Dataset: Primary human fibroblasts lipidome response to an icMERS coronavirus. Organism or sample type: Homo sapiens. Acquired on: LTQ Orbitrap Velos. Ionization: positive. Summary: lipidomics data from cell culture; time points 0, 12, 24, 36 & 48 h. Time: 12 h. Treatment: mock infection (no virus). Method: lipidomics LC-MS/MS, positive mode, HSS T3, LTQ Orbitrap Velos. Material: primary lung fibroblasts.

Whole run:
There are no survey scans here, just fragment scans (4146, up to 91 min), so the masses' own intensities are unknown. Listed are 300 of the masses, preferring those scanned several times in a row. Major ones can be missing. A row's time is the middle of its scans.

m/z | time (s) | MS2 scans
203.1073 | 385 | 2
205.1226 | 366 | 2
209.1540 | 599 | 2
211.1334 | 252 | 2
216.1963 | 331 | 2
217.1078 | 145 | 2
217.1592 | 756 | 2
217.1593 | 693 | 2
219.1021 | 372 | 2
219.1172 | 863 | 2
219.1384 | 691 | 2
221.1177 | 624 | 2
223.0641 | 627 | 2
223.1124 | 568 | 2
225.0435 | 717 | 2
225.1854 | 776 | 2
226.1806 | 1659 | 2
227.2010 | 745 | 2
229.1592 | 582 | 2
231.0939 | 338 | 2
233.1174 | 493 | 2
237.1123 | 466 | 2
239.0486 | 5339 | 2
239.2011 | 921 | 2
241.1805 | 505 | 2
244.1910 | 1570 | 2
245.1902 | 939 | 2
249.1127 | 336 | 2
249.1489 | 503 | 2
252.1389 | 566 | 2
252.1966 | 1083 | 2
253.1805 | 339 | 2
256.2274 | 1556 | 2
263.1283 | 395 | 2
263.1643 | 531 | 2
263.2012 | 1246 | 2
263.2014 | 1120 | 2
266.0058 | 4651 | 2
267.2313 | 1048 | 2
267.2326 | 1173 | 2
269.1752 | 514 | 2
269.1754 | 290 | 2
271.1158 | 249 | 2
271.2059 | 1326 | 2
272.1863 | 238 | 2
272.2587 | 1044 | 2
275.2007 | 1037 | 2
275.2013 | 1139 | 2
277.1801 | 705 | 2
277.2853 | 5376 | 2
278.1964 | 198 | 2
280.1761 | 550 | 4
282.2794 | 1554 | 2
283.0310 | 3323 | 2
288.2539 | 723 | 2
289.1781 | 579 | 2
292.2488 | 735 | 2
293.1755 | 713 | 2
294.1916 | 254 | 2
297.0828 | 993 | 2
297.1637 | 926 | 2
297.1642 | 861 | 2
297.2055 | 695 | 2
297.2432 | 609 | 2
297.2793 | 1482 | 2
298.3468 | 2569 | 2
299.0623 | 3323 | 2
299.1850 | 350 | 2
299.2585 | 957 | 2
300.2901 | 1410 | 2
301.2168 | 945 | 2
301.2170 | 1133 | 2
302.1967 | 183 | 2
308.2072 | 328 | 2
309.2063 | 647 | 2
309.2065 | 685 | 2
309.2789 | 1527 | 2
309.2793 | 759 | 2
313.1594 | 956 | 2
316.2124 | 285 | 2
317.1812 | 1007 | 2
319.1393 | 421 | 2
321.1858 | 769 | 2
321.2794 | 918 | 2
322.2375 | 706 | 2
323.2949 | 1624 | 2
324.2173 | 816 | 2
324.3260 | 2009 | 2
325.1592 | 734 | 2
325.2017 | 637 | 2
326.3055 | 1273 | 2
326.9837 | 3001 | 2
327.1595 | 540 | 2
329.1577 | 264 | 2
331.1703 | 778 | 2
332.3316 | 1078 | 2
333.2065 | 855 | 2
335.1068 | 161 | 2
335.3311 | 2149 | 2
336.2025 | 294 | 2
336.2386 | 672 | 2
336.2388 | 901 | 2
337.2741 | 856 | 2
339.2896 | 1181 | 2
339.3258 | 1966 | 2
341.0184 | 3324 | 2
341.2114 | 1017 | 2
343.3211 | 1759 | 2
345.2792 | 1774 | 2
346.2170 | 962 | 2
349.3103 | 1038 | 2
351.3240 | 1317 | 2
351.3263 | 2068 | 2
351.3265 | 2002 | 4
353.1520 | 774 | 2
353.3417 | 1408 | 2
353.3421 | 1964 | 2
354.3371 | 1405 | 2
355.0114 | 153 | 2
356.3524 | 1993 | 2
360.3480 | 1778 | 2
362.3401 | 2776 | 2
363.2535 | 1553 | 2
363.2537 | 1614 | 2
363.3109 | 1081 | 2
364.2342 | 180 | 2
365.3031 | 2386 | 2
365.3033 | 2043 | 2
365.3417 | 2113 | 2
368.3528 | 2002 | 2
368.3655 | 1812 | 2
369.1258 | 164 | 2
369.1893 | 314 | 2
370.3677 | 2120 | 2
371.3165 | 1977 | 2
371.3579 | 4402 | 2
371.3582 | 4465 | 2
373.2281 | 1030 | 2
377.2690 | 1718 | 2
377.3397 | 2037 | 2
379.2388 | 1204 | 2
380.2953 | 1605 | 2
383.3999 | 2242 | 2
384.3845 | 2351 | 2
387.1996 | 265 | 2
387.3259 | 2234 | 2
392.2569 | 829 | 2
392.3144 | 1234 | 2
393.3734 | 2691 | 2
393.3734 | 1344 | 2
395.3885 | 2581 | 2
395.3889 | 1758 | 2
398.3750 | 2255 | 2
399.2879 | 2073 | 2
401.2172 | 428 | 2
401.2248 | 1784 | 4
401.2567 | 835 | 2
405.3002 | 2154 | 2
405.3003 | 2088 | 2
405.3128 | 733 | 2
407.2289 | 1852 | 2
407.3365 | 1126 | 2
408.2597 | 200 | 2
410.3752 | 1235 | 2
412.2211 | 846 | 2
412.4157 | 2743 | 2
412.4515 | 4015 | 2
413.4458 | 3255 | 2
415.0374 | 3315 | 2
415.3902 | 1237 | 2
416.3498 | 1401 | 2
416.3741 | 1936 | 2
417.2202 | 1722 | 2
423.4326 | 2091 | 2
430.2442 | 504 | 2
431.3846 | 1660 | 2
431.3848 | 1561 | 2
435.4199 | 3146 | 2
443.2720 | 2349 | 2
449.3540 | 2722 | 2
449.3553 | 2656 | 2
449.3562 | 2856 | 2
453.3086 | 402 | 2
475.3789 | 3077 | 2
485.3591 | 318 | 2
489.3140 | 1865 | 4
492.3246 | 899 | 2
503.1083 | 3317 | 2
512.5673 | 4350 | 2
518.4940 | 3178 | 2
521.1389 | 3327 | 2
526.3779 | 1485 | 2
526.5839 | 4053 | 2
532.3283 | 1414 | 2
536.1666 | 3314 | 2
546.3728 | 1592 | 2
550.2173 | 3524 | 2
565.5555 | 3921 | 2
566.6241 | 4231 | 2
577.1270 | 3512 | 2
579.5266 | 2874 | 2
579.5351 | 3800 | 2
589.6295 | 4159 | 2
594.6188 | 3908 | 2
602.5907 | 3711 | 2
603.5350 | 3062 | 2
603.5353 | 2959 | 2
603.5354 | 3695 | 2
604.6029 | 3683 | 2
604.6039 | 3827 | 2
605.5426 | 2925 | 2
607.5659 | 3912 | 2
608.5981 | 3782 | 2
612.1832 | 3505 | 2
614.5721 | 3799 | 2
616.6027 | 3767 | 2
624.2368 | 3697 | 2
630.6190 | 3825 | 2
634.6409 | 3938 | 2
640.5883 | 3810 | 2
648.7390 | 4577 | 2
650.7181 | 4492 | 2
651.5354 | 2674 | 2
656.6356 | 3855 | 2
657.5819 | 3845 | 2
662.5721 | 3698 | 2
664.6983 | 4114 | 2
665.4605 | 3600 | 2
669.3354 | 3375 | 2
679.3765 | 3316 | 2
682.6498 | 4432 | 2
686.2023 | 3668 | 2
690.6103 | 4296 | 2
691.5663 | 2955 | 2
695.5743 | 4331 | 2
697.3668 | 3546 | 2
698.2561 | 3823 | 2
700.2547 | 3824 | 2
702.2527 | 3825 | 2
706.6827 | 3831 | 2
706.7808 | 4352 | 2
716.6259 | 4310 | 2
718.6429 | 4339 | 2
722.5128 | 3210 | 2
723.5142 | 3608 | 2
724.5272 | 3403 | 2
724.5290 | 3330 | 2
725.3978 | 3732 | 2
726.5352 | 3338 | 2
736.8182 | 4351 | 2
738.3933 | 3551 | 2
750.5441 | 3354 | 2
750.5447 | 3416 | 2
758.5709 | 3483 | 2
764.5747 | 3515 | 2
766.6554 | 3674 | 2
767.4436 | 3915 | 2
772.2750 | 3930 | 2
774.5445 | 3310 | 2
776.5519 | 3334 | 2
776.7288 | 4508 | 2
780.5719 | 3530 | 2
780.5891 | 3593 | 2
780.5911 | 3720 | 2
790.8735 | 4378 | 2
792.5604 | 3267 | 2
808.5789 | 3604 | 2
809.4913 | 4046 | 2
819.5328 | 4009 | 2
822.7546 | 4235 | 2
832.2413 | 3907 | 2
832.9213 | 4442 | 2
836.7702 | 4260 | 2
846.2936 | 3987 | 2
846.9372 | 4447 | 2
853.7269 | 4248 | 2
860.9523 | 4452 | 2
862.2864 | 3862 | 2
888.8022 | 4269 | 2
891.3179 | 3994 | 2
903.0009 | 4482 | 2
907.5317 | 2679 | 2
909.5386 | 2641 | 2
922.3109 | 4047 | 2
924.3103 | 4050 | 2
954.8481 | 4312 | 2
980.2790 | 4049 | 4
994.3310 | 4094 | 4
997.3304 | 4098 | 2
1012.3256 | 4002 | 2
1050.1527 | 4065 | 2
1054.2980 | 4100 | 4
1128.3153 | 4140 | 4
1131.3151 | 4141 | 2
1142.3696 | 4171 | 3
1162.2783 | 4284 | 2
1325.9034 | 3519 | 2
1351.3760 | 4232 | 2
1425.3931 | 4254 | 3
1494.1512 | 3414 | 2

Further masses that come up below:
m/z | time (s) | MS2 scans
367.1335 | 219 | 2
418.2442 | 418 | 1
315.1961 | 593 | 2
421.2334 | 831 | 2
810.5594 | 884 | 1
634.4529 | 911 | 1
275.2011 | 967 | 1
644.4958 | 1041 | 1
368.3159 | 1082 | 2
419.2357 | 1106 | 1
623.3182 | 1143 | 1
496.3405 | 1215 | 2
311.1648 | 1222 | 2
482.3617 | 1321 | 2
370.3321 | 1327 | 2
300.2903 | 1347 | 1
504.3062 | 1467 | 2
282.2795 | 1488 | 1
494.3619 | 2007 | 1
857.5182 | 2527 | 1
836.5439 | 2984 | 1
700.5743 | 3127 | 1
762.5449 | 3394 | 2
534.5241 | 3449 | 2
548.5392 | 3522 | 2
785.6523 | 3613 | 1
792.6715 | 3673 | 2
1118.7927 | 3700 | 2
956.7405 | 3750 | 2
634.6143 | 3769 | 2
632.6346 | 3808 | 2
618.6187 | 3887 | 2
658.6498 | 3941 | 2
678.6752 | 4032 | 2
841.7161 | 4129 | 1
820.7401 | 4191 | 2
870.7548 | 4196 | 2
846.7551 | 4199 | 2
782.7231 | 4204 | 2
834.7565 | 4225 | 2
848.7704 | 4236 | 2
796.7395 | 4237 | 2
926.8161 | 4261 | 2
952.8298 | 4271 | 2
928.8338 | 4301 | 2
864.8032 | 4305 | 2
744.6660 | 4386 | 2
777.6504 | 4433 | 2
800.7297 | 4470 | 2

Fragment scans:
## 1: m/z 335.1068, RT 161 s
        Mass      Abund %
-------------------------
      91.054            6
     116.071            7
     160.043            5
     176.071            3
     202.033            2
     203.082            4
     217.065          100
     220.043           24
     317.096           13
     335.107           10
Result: Putatively Penicillin G (C16H18N2O4S, [M+H]+): CC1(C)SC2C(N=C(O)Cc3ccccc3)C(=O)N2C1C(=O)O.
Fragment ions:
335.107: precursor
317.096: C16H17N2O3S+ loss of H2O
220.043: C11H10NO2S+
217.065: C8H13N2O3S+
203.082: C11H11N2O2+
176.071: C10H10NO2+
160.043: C6H10NO2S+
116.071: C5H10NO2+
91.054: C7H7+ benzyl/tropylium

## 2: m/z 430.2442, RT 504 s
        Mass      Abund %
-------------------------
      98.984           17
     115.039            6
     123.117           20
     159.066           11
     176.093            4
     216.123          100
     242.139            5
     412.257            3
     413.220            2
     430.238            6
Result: [M+H]+ of C21H35NO8; best candidate, uncertain: COC(=O)CCC(=O)OCCN1C(C)(C)CC(OC(=O)CCC(=O)OC)CC1(C)C. Likely class: Carboxylic acids and derivatives.
Fragment ions:
242.139: C12H20NO4+
216.123: C10H18NO4+
159.066: C7H11O4+
123.117: C9H15+
115.039: C5H7O3+
Candidates for C21H35NO8 [M+H]+, with the chance of each:
COC(=O)CCC(=O)OCCN1C(C)(C)CC(OC(=O)CCC(=O)OC)CC1(C)C, p=0.68
CC1(C)CC(OC(=O)CCCC(=O)O)CC(C)(C)N1CCOC(=O)CCCC(=O)O (in silico), p=0.03
other, p=0.29

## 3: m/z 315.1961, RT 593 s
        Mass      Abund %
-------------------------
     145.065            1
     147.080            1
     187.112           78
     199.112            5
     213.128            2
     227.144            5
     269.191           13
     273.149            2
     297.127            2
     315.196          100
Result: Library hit: 1,4a-dimethyl-9-oxo-7-propan-2-yl-3,4,10,10a-tetrahydro-2H-phenanthrene-1-carboxylic acid; C20H26O3; [M+H]+; CC1(C(=O)O)CCCC2(C)c3ccc(C(C)C)cc3C(=O)CC12.
Fragment ions:
315.196: precursor
273.149: C17H21O3+ loss of C3H6
269.191: C19H25O+ loss of CH2O2
227.144: C16H19O+ loss of C4H8O2
213.128: C15H17O+
199.112: C14H15O+
187.112: C13H15O+
147.080: C10H11O+
145.065: C10H9O+

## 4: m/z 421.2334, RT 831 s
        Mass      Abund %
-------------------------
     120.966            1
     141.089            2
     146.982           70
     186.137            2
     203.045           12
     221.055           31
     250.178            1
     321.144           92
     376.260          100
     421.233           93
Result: Neutral formula C18H39O7P ([M+Na]+); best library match Tri(butoxyethyl)phosphate, SMILES CCCCOCCOP(=O)(OCCOCCCC)OCCOCCCC.
Fragment ions:
421.233: precursor
321.144: C12H27NaO6P+
221.055: C6H15NaO5P+
203.045: C6H13NaO4P+
146.982: C2H5NaO4P+
141.089: C6H14NaO2+

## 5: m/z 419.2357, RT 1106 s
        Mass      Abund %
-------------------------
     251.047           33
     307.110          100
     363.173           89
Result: [M+H]+ of C24H35O4P; a weak lead is CC(C)(C)c1ccc(OP(=O)(O)Oc2ccccc2C(C)(C)C)c(C(C)(C)C)c1 or something close to it.
Fragment ions:
363.173: C20H28O4P+ loss of C4H8
307.110: C16H20O4P+
251.047: C12H12O4P+
Candidates for C24H35O4P [M+H]+, with the chance of each:
CC(C)(C)c1ccc(OP(=O)(O)Oc2ccccc2C(C)(C)C)c(C(C)(C)C)c1, p=0.11
CC(C)(C)c1ccc(OP(=O)(O)Oc2ccc(C(C)(C)C)cc2C(C)(C)C)cc1 (in silico), p=0.05
other, p=0.84

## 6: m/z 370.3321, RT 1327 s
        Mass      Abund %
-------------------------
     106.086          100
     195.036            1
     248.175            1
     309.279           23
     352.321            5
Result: Probably FA 18:1 amide of diethanolamine, C22H43NO3, as [M+H]+.
Fragment ions:
352.321: C22H42NO2+ loss of H2O
309.279: C20H37O2+ loss of C2H7NO
106.086: C4H12NO2+

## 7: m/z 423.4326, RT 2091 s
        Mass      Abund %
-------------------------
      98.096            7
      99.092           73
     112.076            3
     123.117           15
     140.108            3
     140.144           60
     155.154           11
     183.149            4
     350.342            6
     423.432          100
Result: [M+H]+ of C27H54N2O; a weak lead is N-(2,2,6,6-tetramethylpiperidin-4-yl)octadecanamide, CCCCCCCCCCCCCCCCCC(=O)NC1CC(C)(C)NC(C)(C)C1 or something close to it.
Fragment ions:
423.432: precursor
350.342: C23H44NO+ loss of C4H11N
183.149: C10H19N2O+
155.154: C9H19N2+
140.144: C9H18N+
140.108: C8H14NO+
123.117: C9H15+
112.076: C6H10NO+
99.092: C5H11N2+
98.096: C6H12N+

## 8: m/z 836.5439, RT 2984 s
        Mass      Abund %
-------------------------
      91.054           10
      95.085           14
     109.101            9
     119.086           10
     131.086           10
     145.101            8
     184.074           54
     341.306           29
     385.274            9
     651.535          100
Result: phosphatidylserine; PS 40:6; C46H78NO10P; [M+H]+. Only the total of carbons and double bonds is known.
Fragment ions:
385.274: C25H37O3+
341.306: C21H41O3+
145.101: C11H13+
131.086: C10H11+
119.086: C9H11+
109.101: C8H13+
95.085: C7H11+
91.054: C7H7+

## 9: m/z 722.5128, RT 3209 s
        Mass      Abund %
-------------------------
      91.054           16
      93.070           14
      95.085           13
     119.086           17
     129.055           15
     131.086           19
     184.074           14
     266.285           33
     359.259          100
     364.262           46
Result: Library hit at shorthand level: PE O-36:6 | C41H72NO7P | [M+H]+. Only the total of carbons and double bonds is known. Belongs to ether phosphatidylethanolamine.
Fragment ions:
364.262: C18H39NO4P+
359.259: C23H35O3+
266.285: C18H36N+
184.074: C5H15NO4P+
131.086: C10H11+
129.055: C6H9O3+
119.086: C9H11+
95.085: C7H11+
93.070: C7H9+
91.054: C7H7+

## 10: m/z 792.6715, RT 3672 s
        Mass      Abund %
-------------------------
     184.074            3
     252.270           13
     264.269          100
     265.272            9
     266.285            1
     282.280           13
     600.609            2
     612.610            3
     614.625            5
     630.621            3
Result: Probably HexCer 42:2;O2, C48H91NO8, as [M+H-H2O]+.
Fragment ions:
614.625: C42H80NO+
282.280: C18H36NO+
264.269: C18H34N+
252.270: C17H34N+

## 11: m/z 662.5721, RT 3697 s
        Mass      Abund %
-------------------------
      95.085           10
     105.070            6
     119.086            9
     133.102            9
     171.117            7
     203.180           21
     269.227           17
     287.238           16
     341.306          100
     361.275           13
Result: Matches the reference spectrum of DG 18:0_20:4: C41H72O5, ion [M+NH4]+.
Fragment ions:
361.275: C23H37O3+
341.306: C21H41O3+
287.238: C20H31O+
269.227: C20H29+
203.180: C15H23+
171.117: C13H15+
133.102: C10H13+
119.086: C9H11+
105.070: C8H9+
95.085: C7H11+

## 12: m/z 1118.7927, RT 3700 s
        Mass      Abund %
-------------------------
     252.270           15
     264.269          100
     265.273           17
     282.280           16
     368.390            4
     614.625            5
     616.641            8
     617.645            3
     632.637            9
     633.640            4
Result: [M+H-H2O]+ of C60H113NO18; a weak lead is CCCCCCCCCCCCCC=CC(O)C(COC1OC(CO)C(OC2OC(CO)C(OC3OC(CO)C(O)C(O)C3O)C(O)C2O)C(O)C1O)NC(=O)CCCCCCCCCCCCCCCCCCCCCCC or something close to it. Likely class: Sphingolipids.
Fragment ions:
632.637: C42H82NO2+
616.641: C42H82NO+
282.280: C18H36NO+
264.269: C18H34N+
252.270: C17H34N+
Candidates for C60H113NO18 [M+H-H2O]+, with the chance of each:
CCCCCCCCCCCCCC=CC(O)C(COC1OC(CO)C(OC2OC(CO)C(OC3OC(CO)C(O)C(O)C3O)C(O)C2O)C(O)C1O)NC(=O)CCCCCCCCCCCCCCCCCCCCCCC, p=0.25
CCCCCCCCCCCCCC=CC(O)C(COC1OC(CO)C(O)C(OC2OC(CO)C(O)C(O)C2O)C1OC1OC(CO)C(O)C(O)C1O)NC(=O)CCCCCCCCCCCCCCCCCCCCCCC, p=0.07
CCCCCCCCCCCCCC=CC(O)C(COC1OC(COC2OC(CO)C(OC3OC(CO)C(O)C(O)C3O)C(O)C2O)C(O)C(O)C1O)NC(=O)CCCCCCCCCCCCCCCCCCCCCCC, p=0.06
iGb3Cer d18:1/24:0, CCCCCCCCCCCCCC=CC(O)C(COC1OC(CO)C(OC2OC(CO)C(O)C(OC3OC(CO)C(O)C(O)C3O)C2O)C(O)C1O)NC(=O)CCCCCCCCCCCCCCCCCCCCCCC, p=0.06
other, p=0.56

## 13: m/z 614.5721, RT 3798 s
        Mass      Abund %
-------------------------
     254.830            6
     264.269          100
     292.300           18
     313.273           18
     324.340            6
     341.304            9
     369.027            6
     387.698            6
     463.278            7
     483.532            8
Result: Tentatively the lipid Cer 37:0;O4 (C37H75NO5, [M+H]+).
Fragment ions:
341.304: C21H41O3+
313.273: C19H37O3+
292.300: C20H38N+
264.269: C18H34N+

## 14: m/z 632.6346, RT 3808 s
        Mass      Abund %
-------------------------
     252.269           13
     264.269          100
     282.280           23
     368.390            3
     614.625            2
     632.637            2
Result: The fragments point to ceramide: Cer 18:1;O2/24:0, C42H83NO3, [M+H-H2O]+.
Fragment ions:
632.637: precursor
282.280: C18H36NO+
264.269: C18H34N+
252.269: C17H34N+

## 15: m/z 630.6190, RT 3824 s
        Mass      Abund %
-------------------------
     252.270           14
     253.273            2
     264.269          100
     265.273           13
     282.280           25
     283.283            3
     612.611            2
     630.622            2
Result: ceramide; Cer 18:1;O2/24:1; C42H81NO3; [M+H-H2O]+. Double-bond positions are not determined.
Fragment ions:
630.622: precursor
282.280: C18H36NO+
264.269: C18H34N+
252.270: C17H34N+

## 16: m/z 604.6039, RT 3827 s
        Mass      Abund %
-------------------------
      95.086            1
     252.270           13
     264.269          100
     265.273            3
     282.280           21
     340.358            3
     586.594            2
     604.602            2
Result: Fragments are those of a ceramide. Mass fits Cer 18:1;O2/22:0, C40H79NO3, as [M+H-H2O]+.
Fragment ions:
604.602: precursor
282.280: C18H36NO+
264.269: C18H34N+
252.270: C17H34N+

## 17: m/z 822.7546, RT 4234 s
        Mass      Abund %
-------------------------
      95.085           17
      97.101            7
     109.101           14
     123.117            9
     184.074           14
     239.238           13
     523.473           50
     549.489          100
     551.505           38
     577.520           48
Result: triacylglycerol; TG 48:1; C51H96O6; [M+NH4]+. Only the total of carbons and double bonds is known.
Fragment ions:
577.520: C37H69O4+
551.505: C35H67O4+
549.489: C35H65O4+
523.473: C33H63O4+
239.238: C16H31O+
123.117: C9H15+
109.101: C8H13+
97.101: C7H13+
95.085: C7H11+

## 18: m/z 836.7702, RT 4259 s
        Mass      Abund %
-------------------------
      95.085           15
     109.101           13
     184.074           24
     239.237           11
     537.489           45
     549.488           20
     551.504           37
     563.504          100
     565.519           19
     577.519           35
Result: [M+NH4]+ of TG 49:1, C52H98O6 (rule-based lipid annotation).
Fragment ions:
577.519: C37H69O4+
565.519: C36H69O4+
563.504: C36H67O4+
551.504: C35H67O4+
549.488: C35H65O4+
537.489: C34H65O4+
239.237: C16H31O+
109.101: C8H13+
95.085: C7H11+

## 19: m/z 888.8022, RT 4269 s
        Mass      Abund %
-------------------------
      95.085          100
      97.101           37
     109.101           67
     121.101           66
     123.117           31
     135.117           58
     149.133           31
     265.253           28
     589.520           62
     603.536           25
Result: Level 3: TG 53:3 | C56H102O6 | [M+NH4]+. Only the total of carbons and double bonds is known.
Fragment ions:
603.536: C39H71O4+
589.520: C38H69O4+
265.253: C18H33O+
149.133: C11H17+
135.117: C10H15+
123.117: C9H15+
121.101: C9H13+
109.101: C8H13+
97.101: C7H13+
95.085: C7H11+

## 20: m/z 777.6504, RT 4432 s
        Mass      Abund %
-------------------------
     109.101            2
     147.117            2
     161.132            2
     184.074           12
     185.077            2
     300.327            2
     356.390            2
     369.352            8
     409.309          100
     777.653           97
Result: Tentatively the lipid CE 26:5 (C53H86O2, [M+Na]+). Another ion of the same compound would help confirm this.
Fragment ions:
777.653: precursor
369.352: C27H45+

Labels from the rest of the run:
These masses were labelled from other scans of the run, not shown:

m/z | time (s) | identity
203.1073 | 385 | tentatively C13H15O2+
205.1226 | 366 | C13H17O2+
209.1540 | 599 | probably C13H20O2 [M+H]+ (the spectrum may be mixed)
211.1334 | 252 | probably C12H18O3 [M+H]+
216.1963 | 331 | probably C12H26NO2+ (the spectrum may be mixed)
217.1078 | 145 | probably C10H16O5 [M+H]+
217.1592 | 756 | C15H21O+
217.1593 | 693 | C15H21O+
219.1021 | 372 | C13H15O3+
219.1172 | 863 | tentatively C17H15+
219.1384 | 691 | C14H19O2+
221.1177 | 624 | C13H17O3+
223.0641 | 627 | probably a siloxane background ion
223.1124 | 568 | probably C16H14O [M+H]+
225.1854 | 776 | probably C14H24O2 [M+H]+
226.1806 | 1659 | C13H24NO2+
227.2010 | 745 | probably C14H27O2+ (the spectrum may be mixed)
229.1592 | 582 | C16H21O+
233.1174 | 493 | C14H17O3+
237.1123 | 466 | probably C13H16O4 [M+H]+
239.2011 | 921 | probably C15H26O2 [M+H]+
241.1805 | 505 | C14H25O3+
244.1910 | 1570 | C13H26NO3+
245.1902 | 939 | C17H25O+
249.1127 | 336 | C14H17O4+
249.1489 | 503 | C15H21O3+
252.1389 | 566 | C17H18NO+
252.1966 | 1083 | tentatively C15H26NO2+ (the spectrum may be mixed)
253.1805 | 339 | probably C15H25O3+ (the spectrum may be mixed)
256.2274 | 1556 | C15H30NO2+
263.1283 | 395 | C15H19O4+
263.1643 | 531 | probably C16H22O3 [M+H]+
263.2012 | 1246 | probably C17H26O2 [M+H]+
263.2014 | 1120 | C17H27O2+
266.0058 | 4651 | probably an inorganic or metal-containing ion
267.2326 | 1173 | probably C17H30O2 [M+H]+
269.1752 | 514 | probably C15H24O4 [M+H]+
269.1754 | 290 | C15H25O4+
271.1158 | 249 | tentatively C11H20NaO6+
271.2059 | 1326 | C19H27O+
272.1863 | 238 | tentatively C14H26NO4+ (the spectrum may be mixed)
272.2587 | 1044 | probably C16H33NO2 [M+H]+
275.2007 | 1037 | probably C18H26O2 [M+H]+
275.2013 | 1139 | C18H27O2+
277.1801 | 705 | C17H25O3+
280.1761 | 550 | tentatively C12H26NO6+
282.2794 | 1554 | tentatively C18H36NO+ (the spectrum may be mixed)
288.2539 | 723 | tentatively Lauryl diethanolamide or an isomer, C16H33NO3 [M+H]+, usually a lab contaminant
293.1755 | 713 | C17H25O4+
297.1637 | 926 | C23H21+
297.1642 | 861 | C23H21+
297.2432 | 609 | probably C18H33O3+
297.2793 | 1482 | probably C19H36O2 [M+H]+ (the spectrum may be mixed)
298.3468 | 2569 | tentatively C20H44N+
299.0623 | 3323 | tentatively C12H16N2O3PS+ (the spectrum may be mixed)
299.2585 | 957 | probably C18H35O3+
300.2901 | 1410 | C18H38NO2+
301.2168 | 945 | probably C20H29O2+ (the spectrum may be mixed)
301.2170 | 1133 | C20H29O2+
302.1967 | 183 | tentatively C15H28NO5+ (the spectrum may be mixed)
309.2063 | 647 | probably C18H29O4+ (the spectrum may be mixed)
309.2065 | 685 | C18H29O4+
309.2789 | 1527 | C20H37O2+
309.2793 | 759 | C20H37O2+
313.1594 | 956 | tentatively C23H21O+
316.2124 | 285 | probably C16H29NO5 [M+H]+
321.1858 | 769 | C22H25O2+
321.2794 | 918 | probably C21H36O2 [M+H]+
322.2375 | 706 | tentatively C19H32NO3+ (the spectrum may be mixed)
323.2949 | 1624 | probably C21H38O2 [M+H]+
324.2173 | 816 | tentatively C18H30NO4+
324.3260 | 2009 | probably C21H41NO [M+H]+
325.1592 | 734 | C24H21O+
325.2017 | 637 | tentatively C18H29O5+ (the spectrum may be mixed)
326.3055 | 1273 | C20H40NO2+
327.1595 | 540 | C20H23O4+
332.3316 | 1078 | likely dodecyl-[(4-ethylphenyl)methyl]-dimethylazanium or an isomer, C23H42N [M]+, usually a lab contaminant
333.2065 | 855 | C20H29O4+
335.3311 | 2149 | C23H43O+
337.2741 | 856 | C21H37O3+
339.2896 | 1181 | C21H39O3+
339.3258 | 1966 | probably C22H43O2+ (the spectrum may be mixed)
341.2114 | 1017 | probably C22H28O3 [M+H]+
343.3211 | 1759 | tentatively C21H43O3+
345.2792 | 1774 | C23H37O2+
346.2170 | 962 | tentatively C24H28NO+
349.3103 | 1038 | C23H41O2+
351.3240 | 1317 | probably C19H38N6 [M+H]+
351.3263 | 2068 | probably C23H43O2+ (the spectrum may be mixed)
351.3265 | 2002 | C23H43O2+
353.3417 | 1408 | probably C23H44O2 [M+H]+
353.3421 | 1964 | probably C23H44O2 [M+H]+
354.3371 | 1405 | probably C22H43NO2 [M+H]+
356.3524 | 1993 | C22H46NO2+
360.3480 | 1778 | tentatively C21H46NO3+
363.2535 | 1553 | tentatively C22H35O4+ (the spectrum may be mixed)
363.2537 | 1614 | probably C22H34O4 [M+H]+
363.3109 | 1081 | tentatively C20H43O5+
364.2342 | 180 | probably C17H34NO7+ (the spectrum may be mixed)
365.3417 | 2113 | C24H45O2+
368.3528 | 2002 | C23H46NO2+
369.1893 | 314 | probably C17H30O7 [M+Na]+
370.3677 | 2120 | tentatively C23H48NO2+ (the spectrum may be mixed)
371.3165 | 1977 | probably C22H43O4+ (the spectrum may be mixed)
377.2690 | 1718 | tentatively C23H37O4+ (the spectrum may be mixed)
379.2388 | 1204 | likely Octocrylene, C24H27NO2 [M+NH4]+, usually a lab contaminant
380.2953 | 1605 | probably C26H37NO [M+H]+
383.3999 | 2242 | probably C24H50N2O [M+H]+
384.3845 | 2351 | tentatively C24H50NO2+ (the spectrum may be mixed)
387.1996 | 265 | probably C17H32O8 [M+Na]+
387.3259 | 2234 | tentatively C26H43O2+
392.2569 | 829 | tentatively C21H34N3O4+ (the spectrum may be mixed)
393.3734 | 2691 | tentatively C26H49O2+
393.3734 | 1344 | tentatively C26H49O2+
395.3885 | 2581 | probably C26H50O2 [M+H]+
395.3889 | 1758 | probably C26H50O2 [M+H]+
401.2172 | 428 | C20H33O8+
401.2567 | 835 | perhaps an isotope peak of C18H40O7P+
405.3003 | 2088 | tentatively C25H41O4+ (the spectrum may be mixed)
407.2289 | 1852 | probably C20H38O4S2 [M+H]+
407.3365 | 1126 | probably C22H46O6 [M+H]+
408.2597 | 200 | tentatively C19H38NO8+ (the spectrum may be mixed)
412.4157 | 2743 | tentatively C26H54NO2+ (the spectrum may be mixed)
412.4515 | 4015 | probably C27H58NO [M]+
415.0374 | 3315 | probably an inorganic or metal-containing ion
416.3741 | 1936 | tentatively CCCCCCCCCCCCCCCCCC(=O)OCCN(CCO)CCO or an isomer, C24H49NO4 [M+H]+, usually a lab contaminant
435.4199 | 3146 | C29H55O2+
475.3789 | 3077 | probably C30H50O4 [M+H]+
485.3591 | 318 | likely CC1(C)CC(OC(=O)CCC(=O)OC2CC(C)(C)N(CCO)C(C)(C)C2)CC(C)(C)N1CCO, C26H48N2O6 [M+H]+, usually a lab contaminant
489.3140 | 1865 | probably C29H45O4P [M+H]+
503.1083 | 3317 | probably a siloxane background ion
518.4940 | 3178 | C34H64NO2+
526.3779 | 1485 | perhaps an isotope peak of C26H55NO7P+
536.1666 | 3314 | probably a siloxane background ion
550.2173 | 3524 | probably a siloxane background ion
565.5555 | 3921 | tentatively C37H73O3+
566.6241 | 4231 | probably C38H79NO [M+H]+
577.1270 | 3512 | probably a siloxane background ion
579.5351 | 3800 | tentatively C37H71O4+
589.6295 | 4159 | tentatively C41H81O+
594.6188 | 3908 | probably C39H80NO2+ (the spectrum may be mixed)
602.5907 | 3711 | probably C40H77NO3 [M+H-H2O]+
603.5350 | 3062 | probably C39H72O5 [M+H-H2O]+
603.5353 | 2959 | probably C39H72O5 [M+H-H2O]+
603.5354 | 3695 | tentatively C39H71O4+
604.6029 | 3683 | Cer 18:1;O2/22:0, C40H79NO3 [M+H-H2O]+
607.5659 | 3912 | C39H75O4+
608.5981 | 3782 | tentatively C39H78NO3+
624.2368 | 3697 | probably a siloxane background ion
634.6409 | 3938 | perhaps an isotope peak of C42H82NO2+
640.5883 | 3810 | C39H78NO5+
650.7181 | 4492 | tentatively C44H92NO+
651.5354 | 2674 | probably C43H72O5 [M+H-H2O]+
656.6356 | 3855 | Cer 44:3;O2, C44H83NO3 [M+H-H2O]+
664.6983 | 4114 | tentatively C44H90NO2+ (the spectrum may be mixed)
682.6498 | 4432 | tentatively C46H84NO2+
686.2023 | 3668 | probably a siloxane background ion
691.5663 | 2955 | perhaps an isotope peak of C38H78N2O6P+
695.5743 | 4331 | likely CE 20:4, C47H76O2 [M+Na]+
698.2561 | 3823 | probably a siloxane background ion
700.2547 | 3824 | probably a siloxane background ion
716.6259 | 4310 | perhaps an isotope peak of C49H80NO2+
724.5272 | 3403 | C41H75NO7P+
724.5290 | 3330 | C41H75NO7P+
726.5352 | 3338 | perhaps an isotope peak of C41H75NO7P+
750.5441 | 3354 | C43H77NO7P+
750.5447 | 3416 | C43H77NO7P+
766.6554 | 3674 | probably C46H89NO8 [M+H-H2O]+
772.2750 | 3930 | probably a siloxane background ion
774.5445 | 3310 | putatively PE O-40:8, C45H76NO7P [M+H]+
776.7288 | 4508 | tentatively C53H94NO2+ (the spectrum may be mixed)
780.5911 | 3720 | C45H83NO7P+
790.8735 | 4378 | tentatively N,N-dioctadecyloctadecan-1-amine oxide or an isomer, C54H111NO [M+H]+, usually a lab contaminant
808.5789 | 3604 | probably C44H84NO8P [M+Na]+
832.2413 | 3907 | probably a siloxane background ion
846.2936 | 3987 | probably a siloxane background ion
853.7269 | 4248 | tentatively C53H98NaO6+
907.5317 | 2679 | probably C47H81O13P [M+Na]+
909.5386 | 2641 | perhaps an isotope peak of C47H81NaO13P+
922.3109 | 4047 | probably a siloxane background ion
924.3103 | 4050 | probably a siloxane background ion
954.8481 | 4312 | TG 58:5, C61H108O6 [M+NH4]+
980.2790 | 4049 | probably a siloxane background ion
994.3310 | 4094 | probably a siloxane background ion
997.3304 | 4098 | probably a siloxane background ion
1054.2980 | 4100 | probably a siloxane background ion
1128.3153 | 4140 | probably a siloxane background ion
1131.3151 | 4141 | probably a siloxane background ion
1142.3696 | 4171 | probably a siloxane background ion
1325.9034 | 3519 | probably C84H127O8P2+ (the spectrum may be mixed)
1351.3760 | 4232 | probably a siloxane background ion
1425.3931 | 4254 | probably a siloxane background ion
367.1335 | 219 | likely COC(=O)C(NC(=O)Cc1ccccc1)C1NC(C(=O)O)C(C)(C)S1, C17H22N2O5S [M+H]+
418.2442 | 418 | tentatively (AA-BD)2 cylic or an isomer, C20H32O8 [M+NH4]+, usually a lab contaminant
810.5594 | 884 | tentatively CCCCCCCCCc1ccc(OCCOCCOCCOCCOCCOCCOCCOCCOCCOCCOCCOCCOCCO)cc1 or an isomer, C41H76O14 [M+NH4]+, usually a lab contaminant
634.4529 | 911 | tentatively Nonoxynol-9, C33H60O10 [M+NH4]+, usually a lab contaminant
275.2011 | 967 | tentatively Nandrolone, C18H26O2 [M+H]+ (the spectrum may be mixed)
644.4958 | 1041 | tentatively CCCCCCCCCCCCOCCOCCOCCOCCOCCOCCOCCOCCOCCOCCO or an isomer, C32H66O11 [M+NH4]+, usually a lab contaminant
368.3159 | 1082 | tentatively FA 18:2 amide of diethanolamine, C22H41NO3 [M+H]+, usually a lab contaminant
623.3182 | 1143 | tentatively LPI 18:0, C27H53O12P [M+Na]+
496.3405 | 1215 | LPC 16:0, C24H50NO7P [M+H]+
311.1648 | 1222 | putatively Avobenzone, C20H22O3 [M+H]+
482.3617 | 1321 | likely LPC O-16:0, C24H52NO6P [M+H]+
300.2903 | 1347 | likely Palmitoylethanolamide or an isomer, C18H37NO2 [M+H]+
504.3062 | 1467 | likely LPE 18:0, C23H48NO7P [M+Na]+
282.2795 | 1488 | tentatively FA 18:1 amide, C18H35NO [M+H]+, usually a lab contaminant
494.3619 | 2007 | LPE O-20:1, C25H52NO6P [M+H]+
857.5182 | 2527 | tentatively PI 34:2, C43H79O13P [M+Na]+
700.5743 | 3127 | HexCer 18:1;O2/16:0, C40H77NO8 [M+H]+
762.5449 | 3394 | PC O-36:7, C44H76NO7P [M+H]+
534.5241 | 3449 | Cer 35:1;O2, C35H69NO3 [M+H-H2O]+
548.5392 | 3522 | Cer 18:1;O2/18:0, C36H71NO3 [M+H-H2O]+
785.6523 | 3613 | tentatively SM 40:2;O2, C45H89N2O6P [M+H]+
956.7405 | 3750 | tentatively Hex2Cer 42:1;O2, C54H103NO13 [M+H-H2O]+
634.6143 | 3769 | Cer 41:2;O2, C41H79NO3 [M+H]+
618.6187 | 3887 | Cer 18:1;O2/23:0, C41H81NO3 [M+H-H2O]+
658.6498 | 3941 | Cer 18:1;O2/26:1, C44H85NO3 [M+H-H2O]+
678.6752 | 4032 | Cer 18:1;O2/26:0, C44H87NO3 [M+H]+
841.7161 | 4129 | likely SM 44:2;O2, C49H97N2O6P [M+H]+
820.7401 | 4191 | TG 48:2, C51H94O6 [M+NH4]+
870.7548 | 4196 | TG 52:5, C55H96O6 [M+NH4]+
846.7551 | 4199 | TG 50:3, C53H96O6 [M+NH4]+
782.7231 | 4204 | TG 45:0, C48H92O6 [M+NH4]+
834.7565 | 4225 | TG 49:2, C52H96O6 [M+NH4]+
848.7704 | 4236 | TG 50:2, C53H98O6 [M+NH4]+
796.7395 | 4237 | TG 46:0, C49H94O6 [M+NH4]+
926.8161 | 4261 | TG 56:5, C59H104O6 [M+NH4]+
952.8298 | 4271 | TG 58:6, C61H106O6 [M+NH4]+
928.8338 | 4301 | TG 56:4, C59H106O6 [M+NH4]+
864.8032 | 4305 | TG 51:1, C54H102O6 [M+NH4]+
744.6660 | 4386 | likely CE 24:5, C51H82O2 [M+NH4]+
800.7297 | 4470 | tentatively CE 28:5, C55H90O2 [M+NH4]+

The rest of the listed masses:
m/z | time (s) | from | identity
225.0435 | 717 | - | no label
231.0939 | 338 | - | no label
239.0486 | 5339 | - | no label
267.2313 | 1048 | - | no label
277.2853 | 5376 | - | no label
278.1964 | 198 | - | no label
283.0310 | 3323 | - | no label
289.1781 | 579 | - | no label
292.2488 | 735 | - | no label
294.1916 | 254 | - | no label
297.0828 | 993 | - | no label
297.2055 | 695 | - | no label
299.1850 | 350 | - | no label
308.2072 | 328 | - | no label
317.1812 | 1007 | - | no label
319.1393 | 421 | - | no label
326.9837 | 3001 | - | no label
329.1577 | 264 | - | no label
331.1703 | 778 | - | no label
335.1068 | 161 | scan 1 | putatively Penicillin G, C16H18N2O4S [M+H]+
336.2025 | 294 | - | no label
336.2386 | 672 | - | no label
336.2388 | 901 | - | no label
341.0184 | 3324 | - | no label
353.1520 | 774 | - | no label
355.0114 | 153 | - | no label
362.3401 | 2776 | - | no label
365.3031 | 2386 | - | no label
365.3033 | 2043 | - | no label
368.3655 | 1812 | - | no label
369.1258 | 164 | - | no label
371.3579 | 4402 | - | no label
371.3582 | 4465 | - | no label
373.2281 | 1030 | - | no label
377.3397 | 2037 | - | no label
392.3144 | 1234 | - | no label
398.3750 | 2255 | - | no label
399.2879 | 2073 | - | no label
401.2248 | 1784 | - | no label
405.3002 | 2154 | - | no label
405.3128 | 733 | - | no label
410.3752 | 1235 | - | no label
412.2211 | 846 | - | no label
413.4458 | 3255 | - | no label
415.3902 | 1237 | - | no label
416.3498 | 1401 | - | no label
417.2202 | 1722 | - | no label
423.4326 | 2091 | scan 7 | tentatively N-(2,2,6,6-tetramethylpiperidin-4-yl)octadecanamide or an isomer, C27H54N2O [M+H]+, usually a lab contaminant
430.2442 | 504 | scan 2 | tentatively COC(=O)CCC(=O)OCCN1C(C)(C)CC(OC(=O)CCC(=O)OC)CC1(C)C, C21H35NO8 [M+H]+, usually a lab contaminant
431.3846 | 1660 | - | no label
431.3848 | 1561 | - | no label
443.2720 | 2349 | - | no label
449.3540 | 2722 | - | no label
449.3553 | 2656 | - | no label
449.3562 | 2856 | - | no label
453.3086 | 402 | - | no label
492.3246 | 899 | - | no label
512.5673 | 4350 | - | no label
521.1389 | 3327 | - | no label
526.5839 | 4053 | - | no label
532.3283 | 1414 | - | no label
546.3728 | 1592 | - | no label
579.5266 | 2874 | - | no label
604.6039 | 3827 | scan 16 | Cer 18:1;O2/22:0, C40H79NO3 [M+H-H2O]+
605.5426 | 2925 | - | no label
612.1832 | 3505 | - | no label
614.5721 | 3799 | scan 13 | tentatively Cer 37:0;O4, C37H75NO5 [M+H]+
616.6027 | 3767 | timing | probably [M+H-H2O]+ of the molecule that gives 634.6143 (Cer 41:2;O2)
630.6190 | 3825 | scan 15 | Cer 18:1;O2/24:1, C42H81NO3 [M+H-H2O]+
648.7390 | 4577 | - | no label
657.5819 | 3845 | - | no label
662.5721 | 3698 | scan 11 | putatively DG 18:0_20:4, C41H72O5 [M+NH4]+
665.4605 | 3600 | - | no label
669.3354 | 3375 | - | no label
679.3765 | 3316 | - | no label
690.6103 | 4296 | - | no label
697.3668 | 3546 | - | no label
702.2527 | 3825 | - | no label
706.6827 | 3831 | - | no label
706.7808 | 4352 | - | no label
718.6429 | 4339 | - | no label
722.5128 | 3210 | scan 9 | putatively PE O-36:6, C41H72NO7P [M+H]+
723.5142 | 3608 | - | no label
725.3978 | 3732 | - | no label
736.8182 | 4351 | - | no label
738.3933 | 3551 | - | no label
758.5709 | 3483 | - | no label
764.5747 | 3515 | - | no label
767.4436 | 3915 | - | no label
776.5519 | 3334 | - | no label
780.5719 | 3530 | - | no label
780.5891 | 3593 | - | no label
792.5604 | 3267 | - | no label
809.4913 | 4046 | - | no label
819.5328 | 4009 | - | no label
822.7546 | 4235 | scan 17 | TG 48:1, C51H96O6 [M+NH4]+
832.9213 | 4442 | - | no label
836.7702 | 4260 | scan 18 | TG 49:1, C52H98O6 [M+NH4]+
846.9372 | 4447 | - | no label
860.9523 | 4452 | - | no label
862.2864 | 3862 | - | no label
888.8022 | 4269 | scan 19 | TG 53:3, C56H102O6 [M+NH4]+
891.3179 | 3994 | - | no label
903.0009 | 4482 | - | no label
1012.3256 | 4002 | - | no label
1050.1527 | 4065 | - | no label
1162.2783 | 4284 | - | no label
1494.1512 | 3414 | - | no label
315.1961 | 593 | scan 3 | putatively 1,4a-dimethyl-9-oxo-7-propan-2-yl-3,4,10,10a-tetrahydro-2H-phenanthrene-1-carboxylic acid, C20H26O3 [M+H]+
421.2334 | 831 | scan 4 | putatively Tri(butoxyethyl)phosphate, C18H39O7P [M+Na]+, usually a lab contaminant
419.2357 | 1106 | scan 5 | tentatively CC(C)(C)c1ccc(OP(=O)(O)Oc2ccccc2C(C)(C)C)c(C(C)(C)C)c1 or an isomer, C24H35O4P [M+H]+, usually a lab contaminant
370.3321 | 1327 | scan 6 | likely FA 18:1 amide of diethanolamine, C22H43NO3 [M+H]+, usually a lab contaminant
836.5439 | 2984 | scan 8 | PS 40:6, C46H78NO10P [M+H]+
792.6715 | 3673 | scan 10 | likely HexCer 42:2;O2, C48H91NO8 [M+H-H2O]+
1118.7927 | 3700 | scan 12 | tentatively CCCCCCCCCCCCCC=CC(O)C(COC1OC(CO)C(OC2OC(CO)C(OC3OC(CO)C(O)C(O)C3O)C(O)C2O)C(O)C1O)NC(=O)CCCCCCCCCCCCCCCCCCCCCCC or an isomer, C60H113NO18 [M+H-H2O]+
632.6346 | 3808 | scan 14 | Cer 18:1;O2/24:0, C42H83NO3 [M+H-H2O]+
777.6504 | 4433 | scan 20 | tentatively CE 26:5, C53H86O2 [M+Na]+

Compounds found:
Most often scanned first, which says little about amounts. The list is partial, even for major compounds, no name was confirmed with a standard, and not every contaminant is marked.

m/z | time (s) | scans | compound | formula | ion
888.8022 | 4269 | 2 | TG 53:3 | C56H102O6 | [M+NH4]+
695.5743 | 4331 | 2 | likely CE 20:4 | C47H76O2 | [M+Na]+
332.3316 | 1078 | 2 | likely dodecyl-[(4-ethylphenyl)methyl]-dimethylazanium or an isomer, usually a lab contaminant | C23H42N | [M]+
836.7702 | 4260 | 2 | TG 49:1 | C52H98O6 | [M+NH4]+
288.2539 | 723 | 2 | tentatively Lauryl diethanolamide or an isomer, usually a lab contaminant | C16H33NO3 | [M+H]+
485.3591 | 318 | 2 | likely CC1(C)CC(OC(=O)CCC(=O)OC2CC(C)(C)N(CCO)C(C)(C)C2)CC(C)(C)N1CCO, usually a lab contaminant | C26H48N2O6 | [M+H]+
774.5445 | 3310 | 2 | putatively PE O-40:8 | C45H76NO7P | [M+H]+
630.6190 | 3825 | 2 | Cer 18:1;O2/24:1 | C42H81NO3 | [M+H-H2O]+
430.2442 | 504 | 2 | tentatively COC(=O)CCC(=O)OCCN1C(C)(C)CC(OC(=O)CCC(=O)OC)CC1(C)C, usually a lab contaminant | C21H35NO8 | [M+H]+
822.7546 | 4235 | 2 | TG 48:1 | C51H96O6 | [M+NH4]+
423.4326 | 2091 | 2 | tentatively N-(2,2,6,6-tetramethylpiperidin-4-yl)octadecanamide or an isomer, usually a lab contaminant | C27H54N2O | [M+H]+
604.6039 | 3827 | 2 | Cer 18:1;O2/22:0 | C40H79NO3 | [M+H-H2O]+
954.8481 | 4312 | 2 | TG 58:5 | C61H108O6 | [M+NH4]+
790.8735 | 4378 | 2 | tentatively N,N-dioctadecyloctadecan-1-amine oxide or an isomer, usually a lab contaminant | C54H111NO | [M+H]+
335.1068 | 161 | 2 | putatively Penicillin G | C16H18N2O4S | [M+H]+
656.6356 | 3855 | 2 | Cer 44:3;O2 | C44H83NO3 | [M+H-H2O]+
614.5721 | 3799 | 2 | tentatively Cer 37:0;O4 | C37H75NO5 | [M+H]+
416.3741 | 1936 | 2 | tentatively CCCCCCCCCCCCCCCCCC(=O)OCCN(CCO)CCO or an isomer, usually a lab contaminant | C24H49NO4 | [M+H]+
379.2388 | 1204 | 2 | likely Octocrylene, usually a lab contaminant | C24H27NO2 | [M+NH4]+
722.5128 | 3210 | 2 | putatively PE O-36:6 | C41H72NO7P | [M+H]+
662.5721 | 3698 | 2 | putatively DG 18:0_20:4 | C41H72O5 | [M+NH4]+
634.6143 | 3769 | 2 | Cer 41:2;O2 | C41H79NO3 | [M+H]+
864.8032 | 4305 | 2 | TG 51:1 | C54H102O6 | [M+NH4]+
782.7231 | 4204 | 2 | TG 45:0 | C48H92O6 | [M+NH4]+
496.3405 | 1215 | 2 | LPC 16:0 | C24H50NO7P | [M+H]+
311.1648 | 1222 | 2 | putatively Avobenzone | C20H22O3 | [M+H]+
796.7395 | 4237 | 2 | TG 46:0 | C49H94O6 | [M+NH4]+
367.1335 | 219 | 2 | likely COC(=O)C(NC(=O)Cc1ccccc1)C1NC(C(=O)O)C(C)(C)S1 | C17H22N2O5S | [M+H]+
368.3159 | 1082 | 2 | tentatively FA 18:2 amide of diethanolamine, usually a lab contaminant | C22H41NO3 | [M+H]+
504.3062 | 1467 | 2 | likely LPE 18:0 | C23H48NO7P | [M+Na]+
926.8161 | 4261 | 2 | TG 56:5 | C59H104O6 | [M+NH4]+
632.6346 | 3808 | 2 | Cer 18:1;O2/24:0 | C42H83NO3 | [M+H-H2O]+
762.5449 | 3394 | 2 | PC O-36:7 | C44H76NO7P | [M+H]+
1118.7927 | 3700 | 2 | tentatively CCCCCCCCCCCCCC=CC(O)C(COC1OC(CO)C(OC2OC(CO)C(OC3OC(CO)C(O)C(O)C3O)C(O)C2O)C(O)C1O)NC(=O)CCCCCCCCCCCCCCCCCCCCCCC or an isomer | C60H113NO18 | [M+H-H2O]+
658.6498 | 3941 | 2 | Cer 18:1;O2/26:1 | C44H85NO3 | [M+H-H2O]+
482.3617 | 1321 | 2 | likely LPC O-16:0 | C24H52NO6P | [M+H]+
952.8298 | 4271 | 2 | TG 58:6 | C61H106O6 | [M+NH4]+
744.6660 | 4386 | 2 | likely CE 24:5 | C51H82O2 | [M+NH4]+
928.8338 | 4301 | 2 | TG 56:4 | C59H106O6 | [M+NH4]+
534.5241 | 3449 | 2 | Cer 35:1;O2 | C35H69NO3 | [M+H-H2O]+
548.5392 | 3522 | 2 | Cer 18:1;O2/18:0 | C36H71NO3 | [M+H-H2O]+
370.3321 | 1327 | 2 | likely FA 18:1 amide of diethanolamine, usually a lab contaminant | C22H43NO3 | [M+H]+
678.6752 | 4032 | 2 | Cer 18:1;O2/26:0 | C44H87NO3 | [M+H]+
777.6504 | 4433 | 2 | tentatively CE 26:5 | C53H86O2 | [M+Na]+
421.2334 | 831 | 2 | putatively Tri(butoxyethyl)phosphate, usually a lab contaminant | C18H39O7P | [M+Na]+
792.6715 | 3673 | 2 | likely HexCer 42:2;O2 | C48H91NO8 | [M+H-H2O]+
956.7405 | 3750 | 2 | tentatively Hex2Cer 42:1;O2 | C54H103NO13 | [M+H-H2O]+
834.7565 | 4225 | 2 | TG 49:2 | C52H96O6 | [M+NH4]+
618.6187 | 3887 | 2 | Cer 18:1;O2/23:0 | C41H81NO3 | [M+H-H2O]+
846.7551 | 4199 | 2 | TG 50:3 | C53H96O6 | [M+NH4]+
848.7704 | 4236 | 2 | TG 50:2 | C53H98O6 | [M+NH4]+
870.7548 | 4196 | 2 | TG 52:5 | C55H96O6 | [M+NH4]+
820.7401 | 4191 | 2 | TG 48:2 | C51H94O6 | [M+NH4]+
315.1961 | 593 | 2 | putatively 1,4a-dimethyl-9-oxo-7-propan-2-yl-3,4,10,10a-tetrahydro-2H-phenanthrene-1-carboxylic acid | C20H26O3 | [M+H]+
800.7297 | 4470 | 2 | tentatively CE 28:5 | C55H90O2 | [M+NH4]+
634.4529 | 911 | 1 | tentatively Nonoxynol-9, usually a lab contaminant | C33H60O10 | [M+NH4]+
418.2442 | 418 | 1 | tentatively (AA-BD)2 cylic or an isomer, usually a lab contaminant | C20H32O8 | [M+NH4]+
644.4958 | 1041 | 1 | tentatively CCCCCCCCCCCCOCCOCCOCCOCCOCCOCCOCCOCCOCCOCCO or an isomer, usually a lab contaminant | C32H66O11 | [M+NH4]+
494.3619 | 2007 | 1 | LPE O-20:1 | C25H52NO6P | [M+H]+
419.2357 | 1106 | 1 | tentatively CC(C)(C)c1ccc(OP(=O)(O)Oc2ccccc2C(C)(C)C)c(C(C)(C)C)c1 or an isomer, usually a lab contaminant | C24H35O4P | [M+H]+
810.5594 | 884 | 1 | tentatively CCCCCCCCCc1ccc(OCCOCCOCCOCCOCCOCCOCCOCCOCCOCCOCCOCCOCCO)cc1 or an isomer, usually a lab contaminant | C41H76O14 | [M+NH4]+
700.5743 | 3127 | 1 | HexCer 18:1;O2/16:0 | C40H77NO8 | [M+H]+
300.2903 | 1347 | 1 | likely Palmitoylethanolamide or an isomer | C18H37NO2 | [M+H]+
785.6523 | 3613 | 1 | tentatively SM 40:2;O2 | C45H89N2O6P | [M+H]+
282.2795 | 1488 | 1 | tentatively FA 18:1 amide, usually a lab contaminant | C18H35NO | [M+H]+
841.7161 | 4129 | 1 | likely SM 44:2;O2 | C49H97N2O6P | [M+H]+
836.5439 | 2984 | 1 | PS 40:6 | C46H78NO10P | [M+H]+
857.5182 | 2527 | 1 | tentatively PI 34:2 | C43H79O13P | [M+Na]+
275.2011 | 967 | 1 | tentatively Nandrolone (the spectrum may be mixed) | C18H26O2 | [M+H]+
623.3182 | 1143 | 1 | tentatively LPI 18:0 | C27H53O12P | [M+Na]+